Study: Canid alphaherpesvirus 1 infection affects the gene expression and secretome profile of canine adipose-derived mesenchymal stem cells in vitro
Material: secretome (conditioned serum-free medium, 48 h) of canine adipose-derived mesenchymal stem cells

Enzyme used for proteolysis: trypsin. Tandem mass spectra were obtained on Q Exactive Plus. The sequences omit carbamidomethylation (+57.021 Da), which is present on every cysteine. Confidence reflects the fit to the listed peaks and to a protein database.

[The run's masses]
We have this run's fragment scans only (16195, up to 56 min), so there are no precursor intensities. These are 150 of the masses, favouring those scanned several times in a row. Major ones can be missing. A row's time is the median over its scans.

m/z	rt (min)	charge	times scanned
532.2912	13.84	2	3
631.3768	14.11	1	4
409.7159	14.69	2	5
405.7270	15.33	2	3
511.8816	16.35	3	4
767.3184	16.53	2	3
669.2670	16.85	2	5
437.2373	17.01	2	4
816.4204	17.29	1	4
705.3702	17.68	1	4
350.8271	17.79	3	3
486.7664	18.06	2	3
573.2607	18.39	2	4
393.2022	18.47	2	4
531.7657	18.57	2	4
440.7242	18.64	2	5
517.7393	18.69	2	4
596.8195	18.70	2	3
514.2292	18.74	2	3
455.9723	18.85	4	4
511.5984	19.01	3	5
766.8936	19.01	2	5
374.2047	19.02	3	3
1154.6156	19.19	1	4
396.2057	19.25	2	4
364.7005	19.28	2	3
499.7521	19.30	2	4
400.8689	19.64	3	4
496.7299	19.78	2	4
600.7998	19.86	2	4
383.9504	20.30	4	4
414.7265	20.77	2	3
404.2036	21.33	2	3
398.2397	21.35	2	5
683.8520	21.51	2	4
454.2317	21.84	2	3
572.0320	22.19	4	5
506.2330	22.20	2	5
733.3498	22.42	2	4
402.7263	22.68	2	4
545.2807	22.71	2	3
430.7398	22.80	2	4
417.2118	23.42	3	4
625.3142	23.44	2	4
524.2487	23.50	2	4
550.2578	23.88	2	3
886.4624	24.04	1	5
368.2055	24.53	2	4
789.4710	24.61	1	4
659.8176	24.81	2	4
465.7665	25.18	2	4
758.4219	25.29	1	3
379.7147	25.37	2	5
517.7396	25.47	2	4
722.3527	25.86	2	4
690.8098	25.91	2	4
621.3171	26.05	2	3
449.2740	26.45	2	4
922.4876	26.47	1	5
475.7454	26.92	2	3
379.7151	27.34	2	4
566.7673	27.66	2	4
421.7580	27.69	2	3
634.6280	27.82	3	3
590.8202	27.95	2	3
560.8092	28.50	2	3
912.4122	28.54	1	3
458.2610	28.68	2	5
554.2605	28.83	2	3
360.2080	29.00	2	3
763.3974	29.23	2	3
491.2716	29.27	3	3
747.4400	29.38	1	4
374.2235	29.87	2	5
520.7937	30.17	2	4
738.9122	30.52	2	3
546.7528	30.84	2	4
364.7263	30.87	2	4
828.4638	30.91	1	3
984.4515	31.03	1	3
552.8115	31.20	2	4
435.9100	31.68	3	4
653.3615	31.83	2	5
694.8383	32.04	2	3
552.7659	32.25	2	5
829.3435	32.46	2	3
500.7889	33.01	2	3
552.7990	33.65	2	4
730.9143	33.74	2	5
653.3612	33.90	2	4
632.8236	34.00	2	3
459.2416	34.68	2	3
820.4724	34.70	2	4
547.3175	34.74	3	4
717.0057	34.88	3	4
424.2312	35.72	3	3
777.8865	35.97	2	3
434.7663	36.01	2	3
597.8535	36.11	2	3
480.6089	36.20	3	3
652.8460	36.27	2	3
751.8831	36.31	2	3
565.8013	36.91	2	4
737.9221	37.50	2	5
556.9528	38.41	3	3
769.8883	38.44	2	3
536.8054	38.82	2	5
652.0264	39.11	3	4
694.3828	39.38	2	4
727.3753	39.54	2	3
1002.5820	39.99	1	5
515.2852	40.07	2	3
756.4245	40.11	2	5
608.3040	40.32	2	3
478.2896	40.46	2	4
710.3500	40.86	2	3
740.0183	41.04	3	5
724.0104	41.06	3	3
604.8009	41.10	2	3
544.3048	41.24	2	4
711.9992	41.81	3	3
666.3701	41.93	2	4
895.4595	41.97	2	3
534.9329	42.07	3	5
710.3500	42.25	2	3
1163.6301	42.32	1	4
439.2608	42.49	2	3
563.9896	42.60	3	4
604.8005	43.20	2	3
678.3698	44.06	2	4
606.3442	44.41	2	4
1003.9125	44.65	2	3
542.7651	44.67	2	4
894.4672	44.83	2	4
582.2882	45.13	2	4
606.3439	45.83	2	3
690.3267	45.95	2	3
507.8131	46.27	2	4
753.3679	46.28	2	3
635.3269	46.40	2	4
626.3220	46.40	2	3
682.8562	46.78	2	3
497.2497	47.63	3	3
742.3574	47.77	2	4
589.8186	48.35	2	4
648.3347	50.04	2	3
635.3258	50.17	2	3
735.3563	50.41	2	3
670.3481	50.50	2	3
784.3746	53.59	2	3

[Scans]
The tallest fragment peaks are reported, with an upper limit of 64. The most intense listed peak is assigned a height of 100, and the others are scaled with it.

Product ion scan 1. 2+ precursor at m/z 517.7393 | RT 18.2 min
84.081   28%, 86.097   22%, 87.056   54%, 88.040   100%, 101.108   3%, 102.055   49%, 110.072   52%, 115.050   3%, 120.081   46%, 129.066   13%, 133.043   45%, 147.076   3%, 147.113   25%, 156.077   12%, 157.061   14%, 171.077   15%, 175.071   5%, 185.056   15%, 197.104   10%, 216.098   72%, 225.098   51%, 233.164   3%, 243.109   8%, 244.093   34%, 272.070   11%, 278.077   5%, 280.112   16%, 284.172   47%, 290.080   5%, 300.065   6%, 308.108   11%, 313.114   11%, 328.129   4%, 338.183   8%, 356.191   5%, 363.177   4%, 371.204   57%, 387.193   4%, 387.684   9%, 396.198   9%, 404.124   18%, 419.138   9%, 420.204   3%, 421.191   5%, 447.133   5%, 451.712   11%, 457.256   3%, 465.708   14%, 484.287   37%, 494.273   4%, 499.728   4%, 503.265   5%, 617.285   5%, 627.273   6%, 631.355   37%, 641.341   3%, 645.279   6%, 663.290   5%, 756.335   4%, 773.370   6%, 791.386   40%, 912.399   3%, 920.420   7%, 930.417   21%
Putative peptide: NECFLSHK
Match probability: 99%
Could also be: none in contention
Peak assignments:
147.11 → y1
284.17 → y2
371.20 → y3
484.29 → y4
631.36 → y5
791.39 → y6
396.20 → y6^2
920.42 → y7
244.09 → b2
404.12 → b3
773.37 → y6-H2O
387.19 → y6-H2O^2
387.68 → y6-NH3^2
451.71 → y7-H2O^2
87.06 → a1
216.10 → a2
197.10 → internal SH-CO
225.10 → internal SH
272.07 → internal EC-H2O
280.11 → internal CF-CO
290.08 → internal EC
308.11 → internal CF
338.18 → internal LSH
421.19 → internal CFL
84.08 → imm(K-NH3)
86.10 → imm(L/I)
101.11 → imm(K)
102.06 → imm(E)
110.07 → imm(H)
120.08 → imm(F)
133.04 → imm(C(cam))

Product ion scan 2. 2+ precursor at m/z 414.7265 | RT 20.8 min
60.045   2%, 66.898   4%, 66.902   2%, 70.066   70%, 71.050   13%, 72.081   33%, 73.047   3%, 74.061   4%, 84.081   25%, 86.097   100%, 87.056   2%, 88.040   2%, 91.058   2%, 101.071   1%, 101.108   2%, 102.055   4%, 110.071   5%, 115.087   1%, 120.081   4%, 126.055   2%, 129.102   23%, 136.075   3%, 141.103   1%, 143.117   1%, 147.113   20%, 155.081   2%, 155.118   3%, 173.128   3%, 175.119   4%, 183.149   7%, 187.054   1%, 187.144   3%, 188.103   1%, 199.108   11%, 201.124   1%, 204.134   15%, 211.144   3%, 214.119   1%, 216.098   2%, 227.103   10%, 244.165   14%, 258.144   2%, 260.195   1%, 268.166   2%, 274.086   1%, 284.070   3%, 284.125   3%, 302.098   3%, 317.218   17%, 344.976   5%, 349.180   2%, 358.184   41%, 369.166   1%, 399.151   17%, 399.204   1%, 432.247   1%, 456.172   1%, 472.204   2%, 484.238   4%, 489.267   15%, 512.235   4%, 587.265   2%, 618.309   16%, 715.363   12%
Putative peptide: LPEGDLGK
Match probability: 99%
Could also be: none in contention
Peak assignments:
147.11 → y1
204.13 → y2
317.22 → y3
432.25 → y4
489.27 → y5
618.31 → y6
715.36 → y7
358.18 → y7^2
211.14 → b2
512.24 → b5
129.10 → y1-H2O
349.18 → y7-H2O^2
183.15 → a2
484.24 → a5
199.11 → internal PE-CO
227.10 → internal PE
284.13 → internal PEG
302.10 → internal EGD
399.15 → internal PEGD
70.07 → imm(P)
84.08 → imm(K-NH3)
86.10 → imm(L/I)
88.04 → imm(D)
101.11 → imm(K)
102.06 → imm(E)

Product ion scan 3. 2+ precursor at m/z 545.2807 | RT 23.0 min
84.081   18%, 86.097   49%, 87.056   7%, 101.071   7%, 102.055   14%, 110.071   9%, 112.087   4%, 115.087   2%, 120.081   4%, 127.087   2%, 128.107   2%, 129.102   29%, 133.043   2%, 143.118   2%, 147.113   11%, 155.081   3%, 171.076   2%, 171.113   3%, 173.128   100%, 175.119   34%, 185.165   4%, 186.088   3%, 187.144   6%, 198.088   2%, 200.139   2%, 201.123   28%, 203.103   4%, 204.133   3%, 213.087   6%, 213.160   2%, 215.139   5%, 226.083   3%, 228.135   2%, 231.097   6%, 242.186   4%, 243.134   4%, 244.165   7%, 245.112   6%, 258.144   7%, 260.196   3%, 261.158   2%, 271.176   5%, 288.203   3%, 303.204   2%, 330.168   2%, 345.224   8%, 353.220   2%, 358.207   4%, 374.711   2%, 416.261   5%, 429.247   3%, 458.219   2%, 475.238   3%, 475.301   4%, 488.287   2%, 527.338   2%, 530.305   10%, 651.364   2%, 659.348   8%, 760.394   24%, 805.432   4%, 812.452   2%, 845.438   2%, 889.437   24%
Putative peptide: SLETENAGLR
Match probability: 99%
Could also be: none in contention
Peak assignments:
175.12 → y1
288.20 → y2
345.22 → y3
416.26 → y4
530.31 → y5
659.35 → y6
760.39 → y7
889.44 → y8
201.12 → b2
330.17 → b3
271.18 → y2-NH3
173.13 → a2
143.12 → internal GL-CO
171.11 → internal GL
186.09 → internal NA
203.10 → internal ET-CO
213.09 → internal ET-H2O
215.14 → internal LE-CO
231.10 → internal ET
243.13 → internal LE
86.10 → imm(L/I)
87.06 → imm(N)
102.06 → imm(E)
112.09 → imm(R-NH3)

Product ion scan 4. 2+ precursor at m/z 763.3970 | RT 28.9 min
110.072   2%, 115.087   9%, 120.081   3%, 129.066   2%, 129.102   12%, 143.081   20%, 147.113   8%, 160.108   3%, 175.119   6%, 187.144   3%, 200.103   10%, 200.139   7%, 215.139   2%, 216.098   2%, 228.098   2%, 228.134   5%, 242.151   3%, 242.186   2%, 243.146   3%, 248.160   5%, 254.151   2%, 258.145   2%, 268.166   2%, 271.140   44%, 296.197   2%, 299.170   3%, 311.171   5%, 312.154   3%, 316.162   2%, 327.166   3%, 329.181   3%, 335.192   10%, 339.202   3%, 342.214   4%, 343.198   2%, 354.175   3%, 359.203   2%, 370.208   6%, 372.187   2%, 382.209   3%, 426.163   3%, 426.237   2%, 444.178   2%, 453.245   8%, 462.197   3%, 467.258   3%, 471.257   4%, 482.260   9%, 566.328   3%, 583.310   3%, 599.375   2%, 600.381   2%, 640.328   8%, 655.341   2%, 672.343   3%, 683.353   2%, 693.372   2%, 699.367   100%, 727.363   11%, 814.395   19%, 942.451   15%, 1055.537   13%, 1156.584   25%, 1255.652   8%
Putative peptide: AAQVTIQSSGTFSTK
Match probability: 99%
Could also be: none in contention
Peak assignments:
147.11 → y1
248.16 → y2
335.19 → y3
482.26 → y4
583.31 → y5
640.33 → y6
727.36 → y7
814.40 → y8
942.45 → y9
1055.54 → y10
1156.58 → y11
1255.65 → y12
143.08 → b2
271.14 → b3
370.21 → b4
471.26 → b5
129.10 → y1-H2O
683.35 → y13-H2O^2
453.25 → b5-H2O
566.33 → b6-H2O
115.09 → a2
243.15 → a3
342.21 → a4
187.14 → internal TI-CO
200.10 → internal AQ
200.14 → internal QV-CO
215.14 → internal TI
216.10 → internal QS
228.13 → internal QV
242.15 → internal IQ
299.17 → internal AQV
311.17 → internal QVT-H2O
329.18 → internal QVT
343.20 → internal TIQ
120.08 → imm(F)

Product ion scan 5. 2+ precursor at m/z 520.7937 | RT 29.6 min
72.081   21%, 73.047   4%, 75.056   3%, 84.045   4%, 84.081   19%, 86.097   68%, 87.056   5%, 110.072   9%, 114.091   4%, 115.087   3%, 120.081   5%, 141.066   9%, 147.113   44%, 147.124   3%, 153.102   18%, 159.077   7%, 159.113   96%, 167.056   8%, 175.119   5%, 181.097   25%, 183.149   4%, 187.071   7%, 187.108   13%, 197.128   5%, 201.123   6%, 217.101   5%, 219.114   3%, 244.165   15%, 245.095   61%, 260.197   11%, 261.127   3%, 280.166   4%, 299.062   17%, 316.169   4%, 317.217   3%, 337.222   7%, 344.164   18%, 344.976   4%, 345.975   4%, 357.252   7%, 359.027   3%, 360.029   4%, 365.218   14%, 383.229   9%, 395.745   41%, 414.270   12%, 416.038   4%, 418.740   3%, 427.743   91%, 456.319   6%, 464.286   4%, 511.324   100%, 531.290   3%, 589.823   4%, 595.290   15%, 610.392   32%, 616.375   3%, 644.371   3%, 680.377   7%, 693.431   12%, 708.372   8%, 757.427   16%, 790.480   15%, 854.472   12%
Putative peptide: SVPM[Oxidation]VPPGIK
Match probability: 99%
Could also be: none in contention
Peak assignments:
147.11 → y1
260.20 → y2
317.22 → y3
414.27 → y4
511.32 → y5
610.39 → y6
757.43 → y7
854.47 → y8
427.74 → y8^2
187.11 → b2
693.43 → y7-CH4SO
790.48 → y8-CH4SO
395.75 → y8-CH4SO^2
159.11 → a2
197.13 → internal VP
217.10 → internal PM[Oxidation]-CO
245.10 → internal PM[Oxidation]
344.16 → internal VPM[Oxidation]
365.22 → internal PPGI
595.29 → internal PM[Oxidation]VPPG
72.08 → imm(V)
84.08 → imm(K-NH3)
86.10 → imm(L/I)

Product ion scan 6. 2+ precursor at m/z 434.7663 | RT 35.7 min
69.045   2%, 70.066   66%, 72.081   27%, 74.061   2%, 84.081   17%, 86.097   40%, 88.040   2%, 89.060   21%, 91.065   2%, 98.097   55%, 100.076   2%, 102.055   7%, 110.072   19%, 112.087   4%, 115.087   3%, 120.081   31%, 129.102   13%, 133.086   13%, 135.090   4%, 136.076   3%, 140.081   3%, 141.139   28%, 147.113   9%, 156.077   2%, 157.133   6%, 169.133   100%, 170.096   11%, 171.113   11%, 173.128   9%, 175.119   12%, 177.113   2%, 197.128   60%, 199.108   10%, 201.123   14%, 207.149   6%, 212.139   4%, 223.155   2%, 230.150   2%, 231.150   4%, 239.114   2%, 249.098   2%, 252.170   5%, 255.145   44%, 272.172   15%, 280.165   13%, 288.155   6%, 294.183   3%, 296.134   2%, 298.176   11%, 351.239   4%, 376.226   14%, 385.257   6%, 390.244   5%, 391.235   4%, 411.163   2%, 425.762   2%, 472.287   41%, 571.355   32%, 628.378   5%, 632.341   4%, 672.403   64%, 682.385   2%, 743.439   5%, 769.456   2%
Putative peptide: [Delta:H(2)C(2)]-VATVSLPR
Match probability: 85%
Could also be: none in contention
Peak assignments:
175.12 → y1
272.17 → y2
385.26 → y3
472.29 → y4
571.36 → y5
672.40 → y6
743.44 → y7
197.13 → b2
298.18 → b3
255.15 → y2-NH3
280.17 → b3-H2O
98.10 → a1
169.13 → a2
425.76 → p-H2O^2
173.13 → internal TV-CO
201.12 → internal TV
288.16 → internal TVS
70.07 → imm(P)
72.08 → imm(V)
74.06 → imm(T)
86.10 → imm(L/I)
112.09 → imm(R-NH3)

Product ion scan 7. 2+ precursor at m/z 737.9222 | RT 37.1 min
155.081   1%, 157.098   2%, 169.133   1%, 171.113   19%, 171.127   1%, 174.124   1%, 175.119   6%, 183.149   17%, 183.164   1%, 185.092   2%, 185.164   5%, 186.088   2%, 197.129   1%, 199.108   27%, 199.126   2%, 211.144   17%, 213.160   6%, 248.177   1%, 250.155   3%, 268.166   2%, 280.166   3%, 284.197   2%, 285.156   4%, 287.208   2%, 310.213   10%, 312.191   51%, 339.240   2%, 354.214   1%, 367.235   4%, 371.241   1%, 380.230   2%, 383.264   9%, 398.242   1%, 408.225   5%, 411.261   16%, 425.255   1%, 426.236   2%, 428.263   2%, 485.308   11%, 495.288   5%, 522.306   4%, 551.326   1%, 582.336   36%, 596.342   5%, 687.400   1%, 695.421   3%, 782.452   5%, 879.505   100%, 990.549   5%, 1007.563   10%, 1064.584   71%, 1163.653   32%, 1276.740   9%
Putative peptide: TPIVGQPSIPGGPVR
Match probability: 99%
Could also be: none in contention
Peak assignments:
175.12 → y1
371.24 → y3
428.26 → y4
582.34 → y6
695.42 → y7
782.45 → y8
879.51 → y9
1007.56 → y10
1064.58 → y11
1163.65 → y12
1276.74 → y13
687.40 → y14^2
199.11 → b2
312.19 → b3
411.26 → b4
596.34 → b6
354.21 → y3-NH3
171.11 → a2
284.20 → a3
383.26 → a4
155.08 → internal PG
157.10 → internal VG
169.13 → internal PV-CO
183.15 → internal PI-CO
185.09 → internal PS
185.16 → internal IV-CO
186.09 → internal GQ
197.13 → internal PV
211.14 → internal PI
213.16 → internal IV
268.17 → internal IPG
285.16 → internal VGQ
310.21 → internal PIV
367.24 → internal PIVG
398.24 → internal IVGQ
408.23 → internal PGGPV
426.24 → internal QPSI

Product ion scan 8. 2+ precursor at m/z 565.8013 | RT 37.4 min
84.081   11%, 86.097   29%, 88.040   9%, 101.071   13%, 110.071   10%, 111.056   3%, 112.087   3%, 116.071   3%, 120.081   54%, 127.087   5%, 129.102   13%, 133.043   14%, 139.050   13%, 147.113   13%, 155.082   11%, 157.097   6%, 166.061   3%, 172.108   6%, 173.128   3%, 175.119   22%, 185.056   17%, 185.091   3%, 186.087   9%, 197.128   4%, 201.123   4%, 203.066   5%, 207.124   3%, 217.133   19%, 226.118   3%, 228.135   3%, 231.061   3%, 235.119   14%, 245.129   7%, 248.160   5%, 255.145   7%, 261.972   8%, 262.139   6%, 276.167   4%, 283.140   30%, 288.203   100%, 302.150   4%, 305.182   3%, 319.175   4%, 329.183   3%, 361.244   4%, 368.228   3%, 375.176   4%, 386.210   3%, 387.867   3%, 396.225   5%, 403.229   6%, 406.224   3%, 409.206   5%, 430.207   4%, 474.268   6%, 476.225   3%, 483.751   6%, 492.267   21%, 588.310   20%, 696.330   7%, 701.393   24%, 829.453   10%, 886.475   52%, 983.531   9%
Putative peptide: FPGQLNADLR
Match probability: 99%
Could also be: none in contention
Peak assignments:
175.12 → y1
288.20 → y2
403.23 → y3
474.27 → y4
588.31 → y5
701.39 → y6
829.45 → y7
886.48 → y8
983.53 → y9
492.27 → y9^2
245.13 → b2
302.15 → b3
430.21 → b4
406.22 → y7-H2O^2
483.75 → y9-NH3^2
217.13 → a2
127.09 → internal PG-CO
155.08 → internal PG
186.09 → internal GQ
228.14 → internal LN
283.14 → internal PGQ
396.23 → internal PGQL
86.10 → imm(L/I)
88.04 → imm(D)
101.07 → imm(Q)
112.09 → imm(R-NH3)
120.08 → imm(F)

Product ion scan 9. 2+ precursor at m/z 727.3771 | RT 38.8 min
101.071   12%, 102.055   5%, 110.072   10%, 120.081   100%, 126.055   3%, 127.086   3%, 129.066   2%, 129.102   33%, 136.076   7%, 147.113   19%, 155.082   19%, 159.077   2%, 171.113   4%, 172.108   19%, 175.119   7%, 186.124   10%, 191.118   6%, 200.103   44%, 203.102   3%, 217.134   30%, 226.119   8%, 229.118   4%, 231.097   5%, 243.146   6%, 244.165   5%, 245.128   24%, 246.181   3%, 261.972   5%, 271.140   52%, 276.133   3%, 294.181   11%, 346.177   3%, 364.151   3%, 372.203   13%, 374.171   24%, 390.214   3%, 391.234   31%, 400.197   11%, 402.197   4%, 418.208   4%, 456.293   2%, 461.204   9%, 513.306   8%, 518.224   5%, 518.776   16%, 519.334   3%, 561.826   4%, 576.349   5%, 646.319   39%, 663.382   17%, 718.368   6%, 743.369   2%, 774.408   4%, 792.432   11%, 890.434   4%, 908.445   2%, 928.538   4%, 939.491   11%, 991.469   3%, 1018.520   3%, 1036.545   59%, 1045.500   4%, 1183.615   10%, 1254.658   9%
Putative peptide: QAAFPFESGKPFK
Match probability: 99%
Could also be: none in contention
Peak assignments:
147.11 → y1
294.18 → y2
391.23 → y3
519.33 → y4
576.35 → y5
663.38 → y6
792.43 → y7
939.49 → y8
1036.55 → y9
518.78 → y9^2
1183.62 → y10
1254.66 → y11
200.10 → b2
271.14 → b3
418.21 → b4
129.10 → y1-H2O
774.41 → y7-H2O
400.20 → b4-H2O
101.07 → a1
172.11 → a2
243.15 → a3
390.21 → a4
718.37 → p-H2O^2
186.12 → internal GK
217.13 → internal FP-CO
245.13 → internal FP
364.15 → internal FES
374.17 → internal PFE
402.20 → internal ESGK
461.20 → internal PFES
518.22 → internal PFESG
646.32 → internal PFESGK
102.06 → imm(E)
120.08 → imm(F)

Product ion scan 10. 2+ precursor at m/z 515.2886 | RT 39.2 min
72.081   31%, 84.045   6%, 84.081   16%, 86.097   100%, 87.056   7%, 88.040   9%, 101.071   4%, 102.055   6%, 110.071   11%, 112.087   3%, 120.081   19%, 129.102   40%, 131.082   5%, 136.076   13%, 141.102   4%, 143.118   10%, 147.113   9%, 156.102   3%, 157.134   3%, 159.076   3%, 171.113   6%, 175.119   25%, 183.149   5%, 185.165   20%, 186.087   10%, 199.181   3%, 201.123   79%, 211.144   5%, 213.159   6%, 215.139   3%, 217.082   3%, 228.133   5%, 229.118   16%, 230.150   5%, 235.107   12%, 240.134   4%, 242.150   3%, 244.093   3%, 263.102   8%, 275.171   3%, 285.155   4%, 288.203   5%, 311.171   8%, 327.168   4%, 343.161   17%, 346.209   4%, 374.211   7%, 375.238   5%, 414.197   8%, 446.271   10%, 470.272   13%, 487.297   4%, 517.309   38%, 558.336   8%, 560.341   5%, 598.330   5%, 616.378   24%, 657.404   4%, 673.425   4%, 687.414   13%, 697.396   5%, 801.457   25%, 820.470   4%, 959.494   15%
Putative peptide: DINAVAASLR
Match probability: 99%
Could also be: none in contention
Peak assignments:
175.12 → y1
288.20 → y2
375.24 → y3
446.27 → y4
517.31 → y5
616.38 → y6
687.41 → y7
801.46 → y8
229.12 → b2
343.16 → b3
414.20 → b4
88.04 → a1
201.12 → a2
131.08 → internal AS-CO
143.12 → internal AV-CO
159.08 → internal AS
171.11 → internal AV
186.09 → internal NA
228.13 → internal IN
242.15 → internal AVA
285.16 → internal NAV
72.08 → imm(V)
86.10 → imm(L/I)
87.06 → imm(N)
112.09 → imm(R-NH3)

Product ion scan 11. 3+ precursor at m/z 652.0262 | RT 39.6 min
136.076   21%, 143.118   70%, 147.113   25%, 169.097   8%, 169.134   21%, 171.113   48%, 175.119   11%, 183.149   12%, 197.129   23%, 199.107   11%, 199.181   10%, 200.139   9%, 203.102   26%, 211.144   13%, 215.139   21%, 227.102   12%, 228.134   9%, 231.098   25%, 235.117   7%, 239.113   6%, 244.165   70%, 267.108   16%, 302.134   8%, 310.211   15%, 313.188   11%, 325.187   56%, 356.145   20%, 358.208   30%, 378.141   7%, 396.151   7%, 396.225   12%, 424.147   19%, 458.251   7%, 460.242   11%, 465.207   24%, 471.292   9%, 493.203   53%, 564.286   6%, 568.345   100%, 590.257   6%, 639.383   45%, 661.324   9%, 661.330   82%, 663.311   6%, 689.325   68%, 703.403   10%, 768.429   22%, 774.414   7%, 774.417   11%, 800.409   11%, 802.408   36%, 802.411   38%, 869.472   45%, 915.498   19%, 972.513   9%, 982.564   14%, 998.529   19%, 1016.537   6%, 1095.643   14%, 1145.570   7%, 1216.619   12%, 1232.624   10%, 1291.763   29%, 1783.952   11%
Putative peptide: VAPEEHPVLLTEAPLNPK
Match probability: 99%
Could also be: none in contention
Peak assignments:
147.11 → y1
244.17 → y2
358.21 → y3
471.29 → y4
568.35 → y5
639.38 → y6
768.43 → y7
869.47 → y8
982.56 → y9
1095.64 → y10
1291.76 → y12
1783.95 → y16
171.11 → b2
663.31 → b6
972.51 → b9
143.12 → a2
302.13 → internal TEA
310.21 → internal PVL
325.19 → internal PLN
356.15 → internal PEE
378.14 → internal EEH-H2O
396.15 → internal EEH
396.23 → internal APLN
493.20 → internal PEEH
590.26 → internal PEEHP
689.33 → internal PEEHPV

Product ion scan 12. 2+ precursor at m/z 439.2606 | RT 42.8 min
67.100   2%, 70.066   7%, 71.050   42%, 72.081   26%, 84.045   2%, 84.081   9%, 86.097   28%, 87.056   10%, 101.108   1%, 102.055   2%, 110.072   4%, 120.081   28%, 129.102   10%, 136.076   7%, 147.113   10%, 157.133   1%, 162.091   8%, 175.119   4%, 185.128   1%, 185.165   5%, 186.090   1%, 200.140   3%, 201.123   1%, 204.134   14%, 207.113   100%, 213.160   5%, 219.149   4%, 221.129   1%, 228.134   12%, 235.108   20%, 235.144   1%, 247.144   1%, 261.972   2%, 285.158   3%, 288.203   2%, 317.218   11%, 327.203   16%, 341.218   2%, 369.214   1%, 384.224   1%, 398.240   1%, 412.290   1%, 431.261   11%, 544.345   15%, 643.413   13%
Putative peptide: SFVLNLGK
Match probability: 99%
Could also be: none in contention
Peak assignments:
147.11 → y1
204.13 → y2
317.22 → y3
431.26 → y4
544.35 → y5
643.41 → y6
235.11 → b2
129.10 → y1-H2O
207.11 → a2
185.17 → internal VL-CO
200.14 → internal LN-CO
213.16 → internal VL
219.15 → internal FV-CO
228.13 → internal LN
247.14 → internal FV
285.16 → internal NLG
327.20 → internal VLN
341.22 → internal LNL
398.24 → internal LNLG
72.08 → imm(V)
84.08 → imm(K-NH3)
86.10 → imm(L/I)
87.06 → imm(N)
101.11 → imm(K)
120.08 → imm(F)

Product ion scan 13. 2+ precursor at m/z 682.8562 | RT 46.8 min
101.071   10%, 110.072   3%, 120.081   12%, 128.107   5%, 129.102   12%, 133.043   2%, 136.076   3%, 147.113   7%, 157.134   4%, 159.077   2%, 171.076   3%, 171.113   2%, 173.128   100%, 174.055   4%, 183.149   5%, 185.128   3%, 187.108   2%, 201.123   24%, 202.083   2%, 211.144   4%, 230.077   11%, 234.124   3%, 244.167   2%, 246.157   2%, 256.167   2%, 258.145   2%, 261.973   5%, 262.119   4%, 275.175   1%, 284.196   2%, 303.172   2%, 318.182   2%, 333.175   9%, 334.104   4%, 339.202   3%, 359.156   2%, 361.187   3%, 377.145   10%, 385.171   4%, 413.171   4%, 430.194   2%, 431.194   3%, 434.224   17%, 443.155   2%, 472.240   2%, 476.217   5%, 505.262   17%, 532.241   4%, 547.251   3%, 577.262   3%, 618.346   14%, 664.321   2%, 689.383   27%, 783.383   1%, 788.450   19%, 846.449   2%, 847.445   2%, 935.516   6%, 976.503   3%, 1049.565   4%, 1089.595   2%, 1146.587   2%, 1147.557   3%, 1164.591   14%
Putative peptide: TVDNFVALATGEK
Match probability: 99%
Could also be: none in contention
Peak assignments:
147.11 → y1
333.18 → y3
434.22 → y4
505.26 → y5
618.35 → y6
689.38 → y7
788.45 → y8
935.52 → y9
1049.57 → y10
1164.59 → y11
201.12 → b2
430.19 → b4
577.26 → b5
129.10 → y1-H2O
258.15 → y2-H2O
1146.59 → y11-H2O
1147.56 → y11-NH3
413.17 → b4-NH3
173.13 → a2
157.13 → internal AL-CO
159.08 → internal TG
171.11 → internal VA
185.13 → internal AL
202.08 → internal DN-CO
230.08 → internal DN
234.12 → internal NF-CO
256.17 → internal ALA
262.12 → internal NF
284.20 → internal VAL
318.18 → internal FVA
359.16 → internal ATGE
361.19 → internal NFV
377.15 → internal DNF
476.22 → internal VDNF
120.08 → imm(F)

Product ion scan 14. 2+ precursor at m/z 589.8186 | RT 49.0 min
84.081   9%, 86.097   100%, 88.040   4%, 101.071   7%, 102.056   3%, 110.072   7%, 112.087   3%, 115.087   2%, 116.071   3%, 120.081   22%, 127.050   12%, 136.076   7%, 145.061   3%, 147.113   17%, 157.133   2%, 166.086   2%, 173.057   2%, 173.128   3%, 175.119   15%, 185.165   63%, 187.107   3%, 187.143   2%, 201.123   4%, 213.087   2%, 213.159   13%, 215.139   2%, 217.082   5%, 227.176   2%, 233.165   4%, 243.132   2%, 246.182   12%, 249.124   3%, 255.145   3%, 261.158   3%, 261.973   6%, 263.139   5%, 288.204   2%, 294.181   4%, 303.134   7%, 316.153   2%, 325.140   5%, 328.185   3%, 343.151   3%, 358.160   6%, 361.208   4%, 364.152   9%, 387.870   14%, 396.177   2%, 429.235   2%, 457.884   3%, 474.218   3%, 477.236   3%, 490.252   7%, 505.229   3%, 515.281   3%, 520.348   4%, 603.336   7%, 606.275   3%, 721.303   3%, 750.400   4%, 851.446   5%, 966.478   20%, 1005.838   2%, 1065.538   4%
Putative peptide: LVDTFLEDVK
Match probability: 99%
Could also be: none in contention
Peak assignments:
147.11 → y1
246.18 → y2
361.21 → y3
490.25 → y4
603.34 → y5
750.40 → y6
851.45 → y7
966.48 → y8
1065.54 → y9
213.16 → b2
328.19 → b3
429.24 → b4
185.17 → a2
215.14 → internal LE-CO
217.08 → internal DT
233.17 → internal FL-CO
243.13 → internal LE
249.12 → internal TF
261.16 → internal FL
358.16 → internal LED
364.15 → internal DTF
477.24 → internal DTFL
505.23 → internal FLED
84.08 → imm(K-NH3)
86.10 → imm(L/I)
88.04 → imm(D)
102.06 → imm(E)
120.08 → imm(F)

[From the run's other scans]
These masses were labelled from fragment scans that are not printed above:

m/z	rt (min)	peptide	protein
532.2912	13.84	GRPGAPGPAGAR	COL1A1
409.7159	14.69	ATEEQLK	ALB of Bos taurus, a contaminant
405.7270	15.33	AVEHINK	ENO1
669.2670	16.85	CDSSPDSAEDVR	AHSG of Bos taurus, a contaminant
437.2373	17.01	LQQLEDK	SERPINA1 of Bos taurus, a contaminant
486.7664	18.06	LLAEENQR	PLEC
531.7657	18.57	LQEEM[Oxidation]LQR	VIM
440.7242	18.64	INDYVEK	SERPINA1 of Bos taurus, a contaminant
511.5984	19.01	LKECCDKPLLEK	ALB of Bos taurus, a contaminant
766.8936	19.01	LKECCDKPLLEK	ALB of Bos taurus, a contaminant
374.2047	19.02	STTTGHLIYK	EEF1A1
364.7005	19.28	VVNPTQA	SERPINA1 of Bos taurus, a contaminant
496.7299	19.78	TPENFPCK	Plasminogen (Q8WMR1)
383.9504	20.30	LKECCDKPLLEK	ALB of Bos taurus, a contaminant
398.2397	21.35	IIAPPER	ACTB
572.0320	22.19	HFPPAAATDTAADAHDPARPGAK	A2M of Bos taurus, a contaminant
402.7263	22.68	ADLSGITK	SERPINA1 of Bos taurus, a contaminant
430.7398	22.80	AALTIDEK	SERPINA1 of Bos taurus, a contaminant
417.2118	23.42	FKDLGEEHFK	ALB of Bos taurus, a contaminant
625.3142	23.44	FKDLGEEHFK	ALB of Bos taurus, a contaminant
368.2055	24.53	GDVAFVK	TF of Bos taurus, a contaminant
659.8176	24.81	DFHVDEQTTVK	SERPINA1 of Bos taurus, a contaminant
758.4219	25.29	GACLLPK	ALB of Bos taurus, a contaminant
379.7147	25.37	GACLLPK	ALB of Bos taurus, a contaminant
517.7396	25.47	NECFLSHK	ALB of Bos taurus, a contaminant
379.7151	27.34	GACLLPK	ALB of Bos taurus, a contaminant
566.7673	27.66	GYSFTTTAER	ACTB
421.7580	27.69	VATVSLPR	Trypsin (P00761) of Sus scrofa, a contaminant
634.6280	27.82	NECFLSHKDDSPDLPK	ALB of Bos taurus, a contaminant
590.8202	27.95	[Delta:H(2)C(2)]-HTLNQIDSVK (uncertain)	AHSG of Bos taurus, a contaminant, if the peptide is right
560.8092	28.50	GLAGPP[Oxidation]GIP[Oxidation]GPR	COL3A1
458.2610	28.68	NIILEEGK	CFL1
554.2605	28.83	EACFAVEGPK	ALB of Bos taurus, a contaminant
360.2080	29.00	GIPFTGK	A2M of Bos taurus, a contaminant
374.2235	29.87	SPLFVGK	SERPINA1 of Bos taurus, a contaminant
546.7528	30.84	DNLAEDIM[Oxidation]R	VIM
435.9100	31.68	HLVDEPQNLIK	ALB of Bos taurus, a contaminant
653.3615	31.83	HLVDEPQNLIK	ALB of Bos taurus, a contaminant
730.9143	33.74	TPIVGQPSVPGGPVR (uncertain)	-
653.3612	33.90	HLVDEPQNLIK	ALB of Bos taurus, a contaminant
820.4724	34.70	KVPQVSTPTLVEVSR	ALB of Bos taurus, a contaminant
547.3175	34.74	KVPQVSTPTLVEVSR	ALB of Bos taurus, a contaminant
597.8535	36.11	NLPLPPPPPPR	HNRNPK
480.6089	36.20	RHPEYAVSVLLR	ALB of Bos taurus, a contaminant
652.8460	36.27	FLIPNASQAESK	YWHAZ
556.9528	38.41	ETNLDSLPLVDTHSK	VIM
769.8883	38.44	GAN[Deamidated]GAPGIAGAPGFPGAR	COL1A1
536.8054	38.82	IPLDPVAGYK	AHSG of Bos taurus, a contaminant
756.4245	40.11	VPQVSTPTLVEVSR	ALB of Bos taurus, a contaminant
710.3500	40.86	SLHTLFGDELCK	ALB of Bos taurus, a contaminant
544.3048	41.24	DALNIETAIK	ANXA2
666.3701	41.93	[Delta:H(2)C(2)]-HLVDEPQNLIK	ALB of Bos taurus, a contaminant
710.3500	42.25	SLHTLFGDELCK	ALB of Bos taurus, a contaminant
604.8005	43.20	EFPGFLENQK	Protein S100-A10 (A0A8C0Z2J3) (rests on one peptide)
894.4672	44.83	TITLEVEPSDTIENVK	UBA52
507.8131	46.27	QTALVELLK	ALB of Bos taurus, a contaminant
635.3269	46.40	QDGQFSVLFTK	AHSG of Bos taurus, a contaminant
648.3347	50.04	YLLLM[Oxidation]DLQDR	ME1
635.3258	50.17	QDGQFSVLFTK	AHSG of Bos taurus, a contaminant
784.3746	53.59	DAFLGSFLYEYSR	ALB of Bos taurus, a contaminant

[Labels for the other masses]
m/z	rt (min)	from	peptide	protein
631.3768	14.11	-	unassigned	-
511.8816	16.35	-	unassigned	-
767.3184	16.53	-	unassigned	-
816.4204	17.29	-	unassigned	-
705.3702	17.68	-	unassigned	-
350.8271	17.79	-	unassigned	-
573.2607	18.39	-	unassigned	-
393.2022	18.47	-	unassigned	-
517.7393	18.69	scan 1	NECFLSHK	ALB of Bos taurus, a contaminant
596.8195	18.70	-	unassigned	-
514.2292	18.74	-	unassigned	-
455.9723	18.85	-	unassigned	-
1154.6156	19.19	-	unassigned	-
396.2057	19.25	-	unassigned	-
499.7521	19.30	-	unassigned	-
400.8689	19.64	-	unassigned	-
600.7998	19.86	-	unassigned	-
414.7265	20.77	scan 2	LPEGDLGK	EIF5A
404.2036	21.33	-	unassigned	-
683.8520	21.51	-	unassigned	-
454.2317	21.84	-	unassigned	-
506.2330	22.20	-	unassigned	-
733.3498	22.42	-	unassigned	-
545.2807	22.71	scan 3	SLETENAGLR	LMNA
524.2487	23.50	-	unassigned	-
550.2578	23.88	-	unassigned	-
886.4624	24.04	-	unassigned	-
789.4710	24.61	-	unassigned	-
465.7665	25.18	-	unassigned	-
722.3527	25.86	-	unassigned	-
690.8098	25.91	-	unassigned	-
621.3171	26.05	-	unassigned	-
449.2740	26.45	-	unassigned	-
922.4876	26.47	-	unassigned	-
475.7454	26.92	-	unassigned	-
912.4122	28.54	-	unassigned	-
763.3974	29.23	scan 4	AAQVTIQSSGTFSTK	A2M of Bos taurus, a contaminant
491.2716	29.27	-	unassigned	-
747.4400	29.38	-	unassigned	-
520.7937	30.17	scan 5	SVPM[Oxidation]VPPGIK	LUM
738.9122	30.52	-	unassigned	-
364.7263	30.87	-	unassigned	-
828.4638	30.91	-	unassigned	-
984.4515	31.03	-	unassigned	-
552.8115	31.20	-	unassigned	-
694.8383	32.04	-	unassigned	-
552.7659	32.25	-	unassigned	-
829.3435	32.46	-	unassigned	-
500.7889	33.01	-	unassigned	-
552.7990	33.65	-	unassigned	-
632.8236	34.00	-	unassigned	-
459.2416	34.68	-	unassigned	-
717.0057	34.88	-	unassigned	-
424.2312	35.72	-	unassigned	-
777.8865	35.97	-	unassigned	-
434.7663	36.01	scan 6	[Delta:H(2)C(2)]-VATVSLPR	Trypsin (P00761) of Sus scrofa, a contaminant
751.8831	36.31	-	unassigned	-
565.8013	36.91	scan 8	FPGQLNADLR	TUBB
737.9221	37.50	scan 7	TPIVGQPSIPGGPVR	AHSG of Bos taurus, a contaminant
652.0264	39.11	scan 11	VAPEEHPVLLTEAPLNPK	ACTB
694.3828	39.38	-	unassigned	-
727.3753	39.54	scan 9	QAAFPFESGKPFK	LGALS3
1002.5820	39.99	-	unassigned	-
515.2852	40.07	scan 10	DINAVAASLR	BZW1
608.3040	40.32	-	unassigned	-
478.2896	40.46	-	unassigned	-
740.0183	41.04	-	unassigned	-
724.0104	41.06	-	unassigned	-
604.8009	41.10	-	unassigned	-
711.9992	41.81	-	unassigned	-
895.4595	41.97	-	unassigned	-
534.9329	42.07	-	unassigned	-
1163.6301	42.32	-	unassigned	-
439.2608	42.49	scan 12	SFVLNLGK	LGALS1
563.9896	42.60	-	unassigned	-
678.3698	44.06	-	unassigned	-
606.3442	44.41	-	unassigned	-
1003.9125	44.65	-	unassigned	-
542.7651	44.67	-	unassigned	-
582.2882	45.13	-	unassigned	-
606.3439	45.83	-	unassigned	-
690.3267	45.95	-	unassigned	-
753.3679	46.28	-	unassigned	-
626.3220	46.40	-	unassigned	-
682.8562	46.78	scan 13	TVDNFVALATGEK	PPIB
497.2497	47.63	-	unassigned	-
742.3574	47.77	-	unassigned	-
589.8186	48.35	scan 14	LVDTFLEDVK	SERPINA1 of Bos taurus, a contaminant
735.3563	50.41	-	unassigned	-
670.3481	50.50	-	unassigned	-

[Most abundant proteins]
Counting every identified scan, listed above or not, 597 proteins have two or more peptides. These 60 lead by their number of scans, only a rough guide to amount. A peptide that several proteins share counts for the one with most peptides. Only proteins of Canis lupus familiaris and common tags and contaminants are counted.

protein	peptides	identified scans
Albumin (ALB, P02769, Bos taurus), a common contaminant	93	481
Alpha-2-HS-glycoprotein (AHSG, P12763, Bos taurus), a common contaminant	45	251
Alpha-1-antiproteinase (SERPINA1, P34955, Bos taurus), a common contaminant	33	117
Alpha-2-macroglobulin (A2M, Q7SIH1, Bos taurus), a common contaminant	72	116
Collagen alpha-1(I) chain (COL1A1, Q9XSJ7)	52	113
Vimentin (VIM, A0A8C0N8E3)	49	105
Fibronectin (FN1, Q28275)	64	92
Collagen alpha-2(I) chain (COL1A2, O46392)	47	84
Filamin A (FLNA, A0A8C0TBZ3)	64	71
Serotransferrin (TF, Q29443, Bos taurus), a common contaminant	41	70
AHNAK nucleoprotein (AHNAK, A0A8C0MJ24)	65	69
Plectin (PLEC, A0A8P0N4L2)	67	68
Collagen type III alpha 1 chain (COL3A1, A0A8C0MYN9)	37	67
Actin, cytoplasmic 1 (ACTB, O18840)	30	67
Heat shock cognate 71 kDa protein (LOC119873859, A0A8C0SFV4)	34	59
Myosin-9 (MYH9, Q258K2)	50	55
Complement C3 (C3, Q2UVX4, Bos taurus), a common contaminant	44	51
Moesin (MSN, A0A8C0NFX2)	40	51
Prelamin-A/C (LMNA, A0A8C0TCD0)	31	39
Elongation factor 2 (EEF2, A0A8C0MEW3)	29	38
Solute carrier family 29 member 1 (Augustine blood group) (A0A8C0S8X9)	24	38
Tubulin beta chain (TUBB, A0A8I3MY05)	26	37
Pyruvate kinase (PKM, A0A8C0YZD9)	27	36
phosphopyruvate hydratase (ENO1, A0A8P0PFC0)	22	36
F-actin cross-linking protein (ACTN1, A0A8I3RT50)	28	32
Collagen type V alpha 2 chain (COL5A2, A0A8C0N620)	24	30
Endoplasmic reticulum chaperone BIP (HSPA5, A0A8C0MIT4)	22	29
Elongation factor 1-alpha (EEF1A1, A0A8C0NJT4)	18	29
Fructose-bisphosphate aldolase (ALDOA, A0A8C0R9Z8)	18	29
Tubulin alpha chain (LOC119866377, A0A8C0NXM2)	20	28
Antithrombin-III (SERPINC1, P41361, Bos taurus), a common contaminant	19	27
Vinculin (VCL, A0A8C0REK5)	25	26
Transitional endoplasmic reticulum ATPase (VCP, A0A8C0NHS9)	20	25
Galectin-3 (LGALS3, P38486)	12	25
Collagen alpha-1(XII) chain (COL12A1, A0A8I3NL35)	24	24
Serpin H1 (SERPINH1, A0A8P0TLV9)	17	24
Glyceraldehyde-3-phosphate dehydrogenase (GAPDH, Q28259)	13	24
Peroxiredoxin-1 (PRDX1, A0A8P0N7B2)	11	24
Apolipoprotein A-I (APOA1, P15497, Bos taurus), a common contaminant	16	23
Vitamin D-binding protein (GC, Q3MHN5, Bos taurus), a common contaminant	12	23
Heat shock 70 kDa protein 1 (HSPA1, Q7YQC6)	15	22
L-lactate dehydrogenase (LDHA, A0A8C0PCN9)	15	22
Filamin B (FLNB, A0A8C0PEU4)	20	21
Latent-transforming growth factor beta-binding protein 2 (A0A8C0P704)	19	21
Collagen alpha-1(VI) chain (COL6A1, A0A8C0Z1U8)	19	21
Actinin alpha 4 (ACTN4, A0A8C0N644)	19	21
Heat shock protein 90 alpha family class A member 1 (HSP90AA1, A0A8C0S0X3)	13	21
Annexin A2 (ANXA2, Q6TEQ7)	15	20
Ras-related protein SEC4 (TPM4, A0A8I3Q4E9)	15	20
Filamin C (FLNC, A0A8C0SKS1)	19	19
SPARC (SPARC, A0A8I3MWF4)	12	19
Fatty acid synthase (A0A8C0RN63)	18	18
Plastin-3 (PLS3, A0A8I3P7Y0)	17	18
Annexin (A0A8C0Q5K3)	14	18
Hemoglobin fetal subunit beta (P02081, Bos taurus), a common contaminant	12	18
Transgelin (TAGLN2, A0A8P0T0V1)	10	18
Trypsin (P00761, Sus scrofa), a common contaminant	9	18
Lumican (LUM, A0A8C0SV20)	9	18
Peptidyl-prolyl cis-trans isomerase (PPIB, A0A8C0NPS7)	9	18
Inter-alpha-trypsin inhibitor heavy chain H4 (ITIH4, Q3T052, Bos taurus), a common contaminant	16	17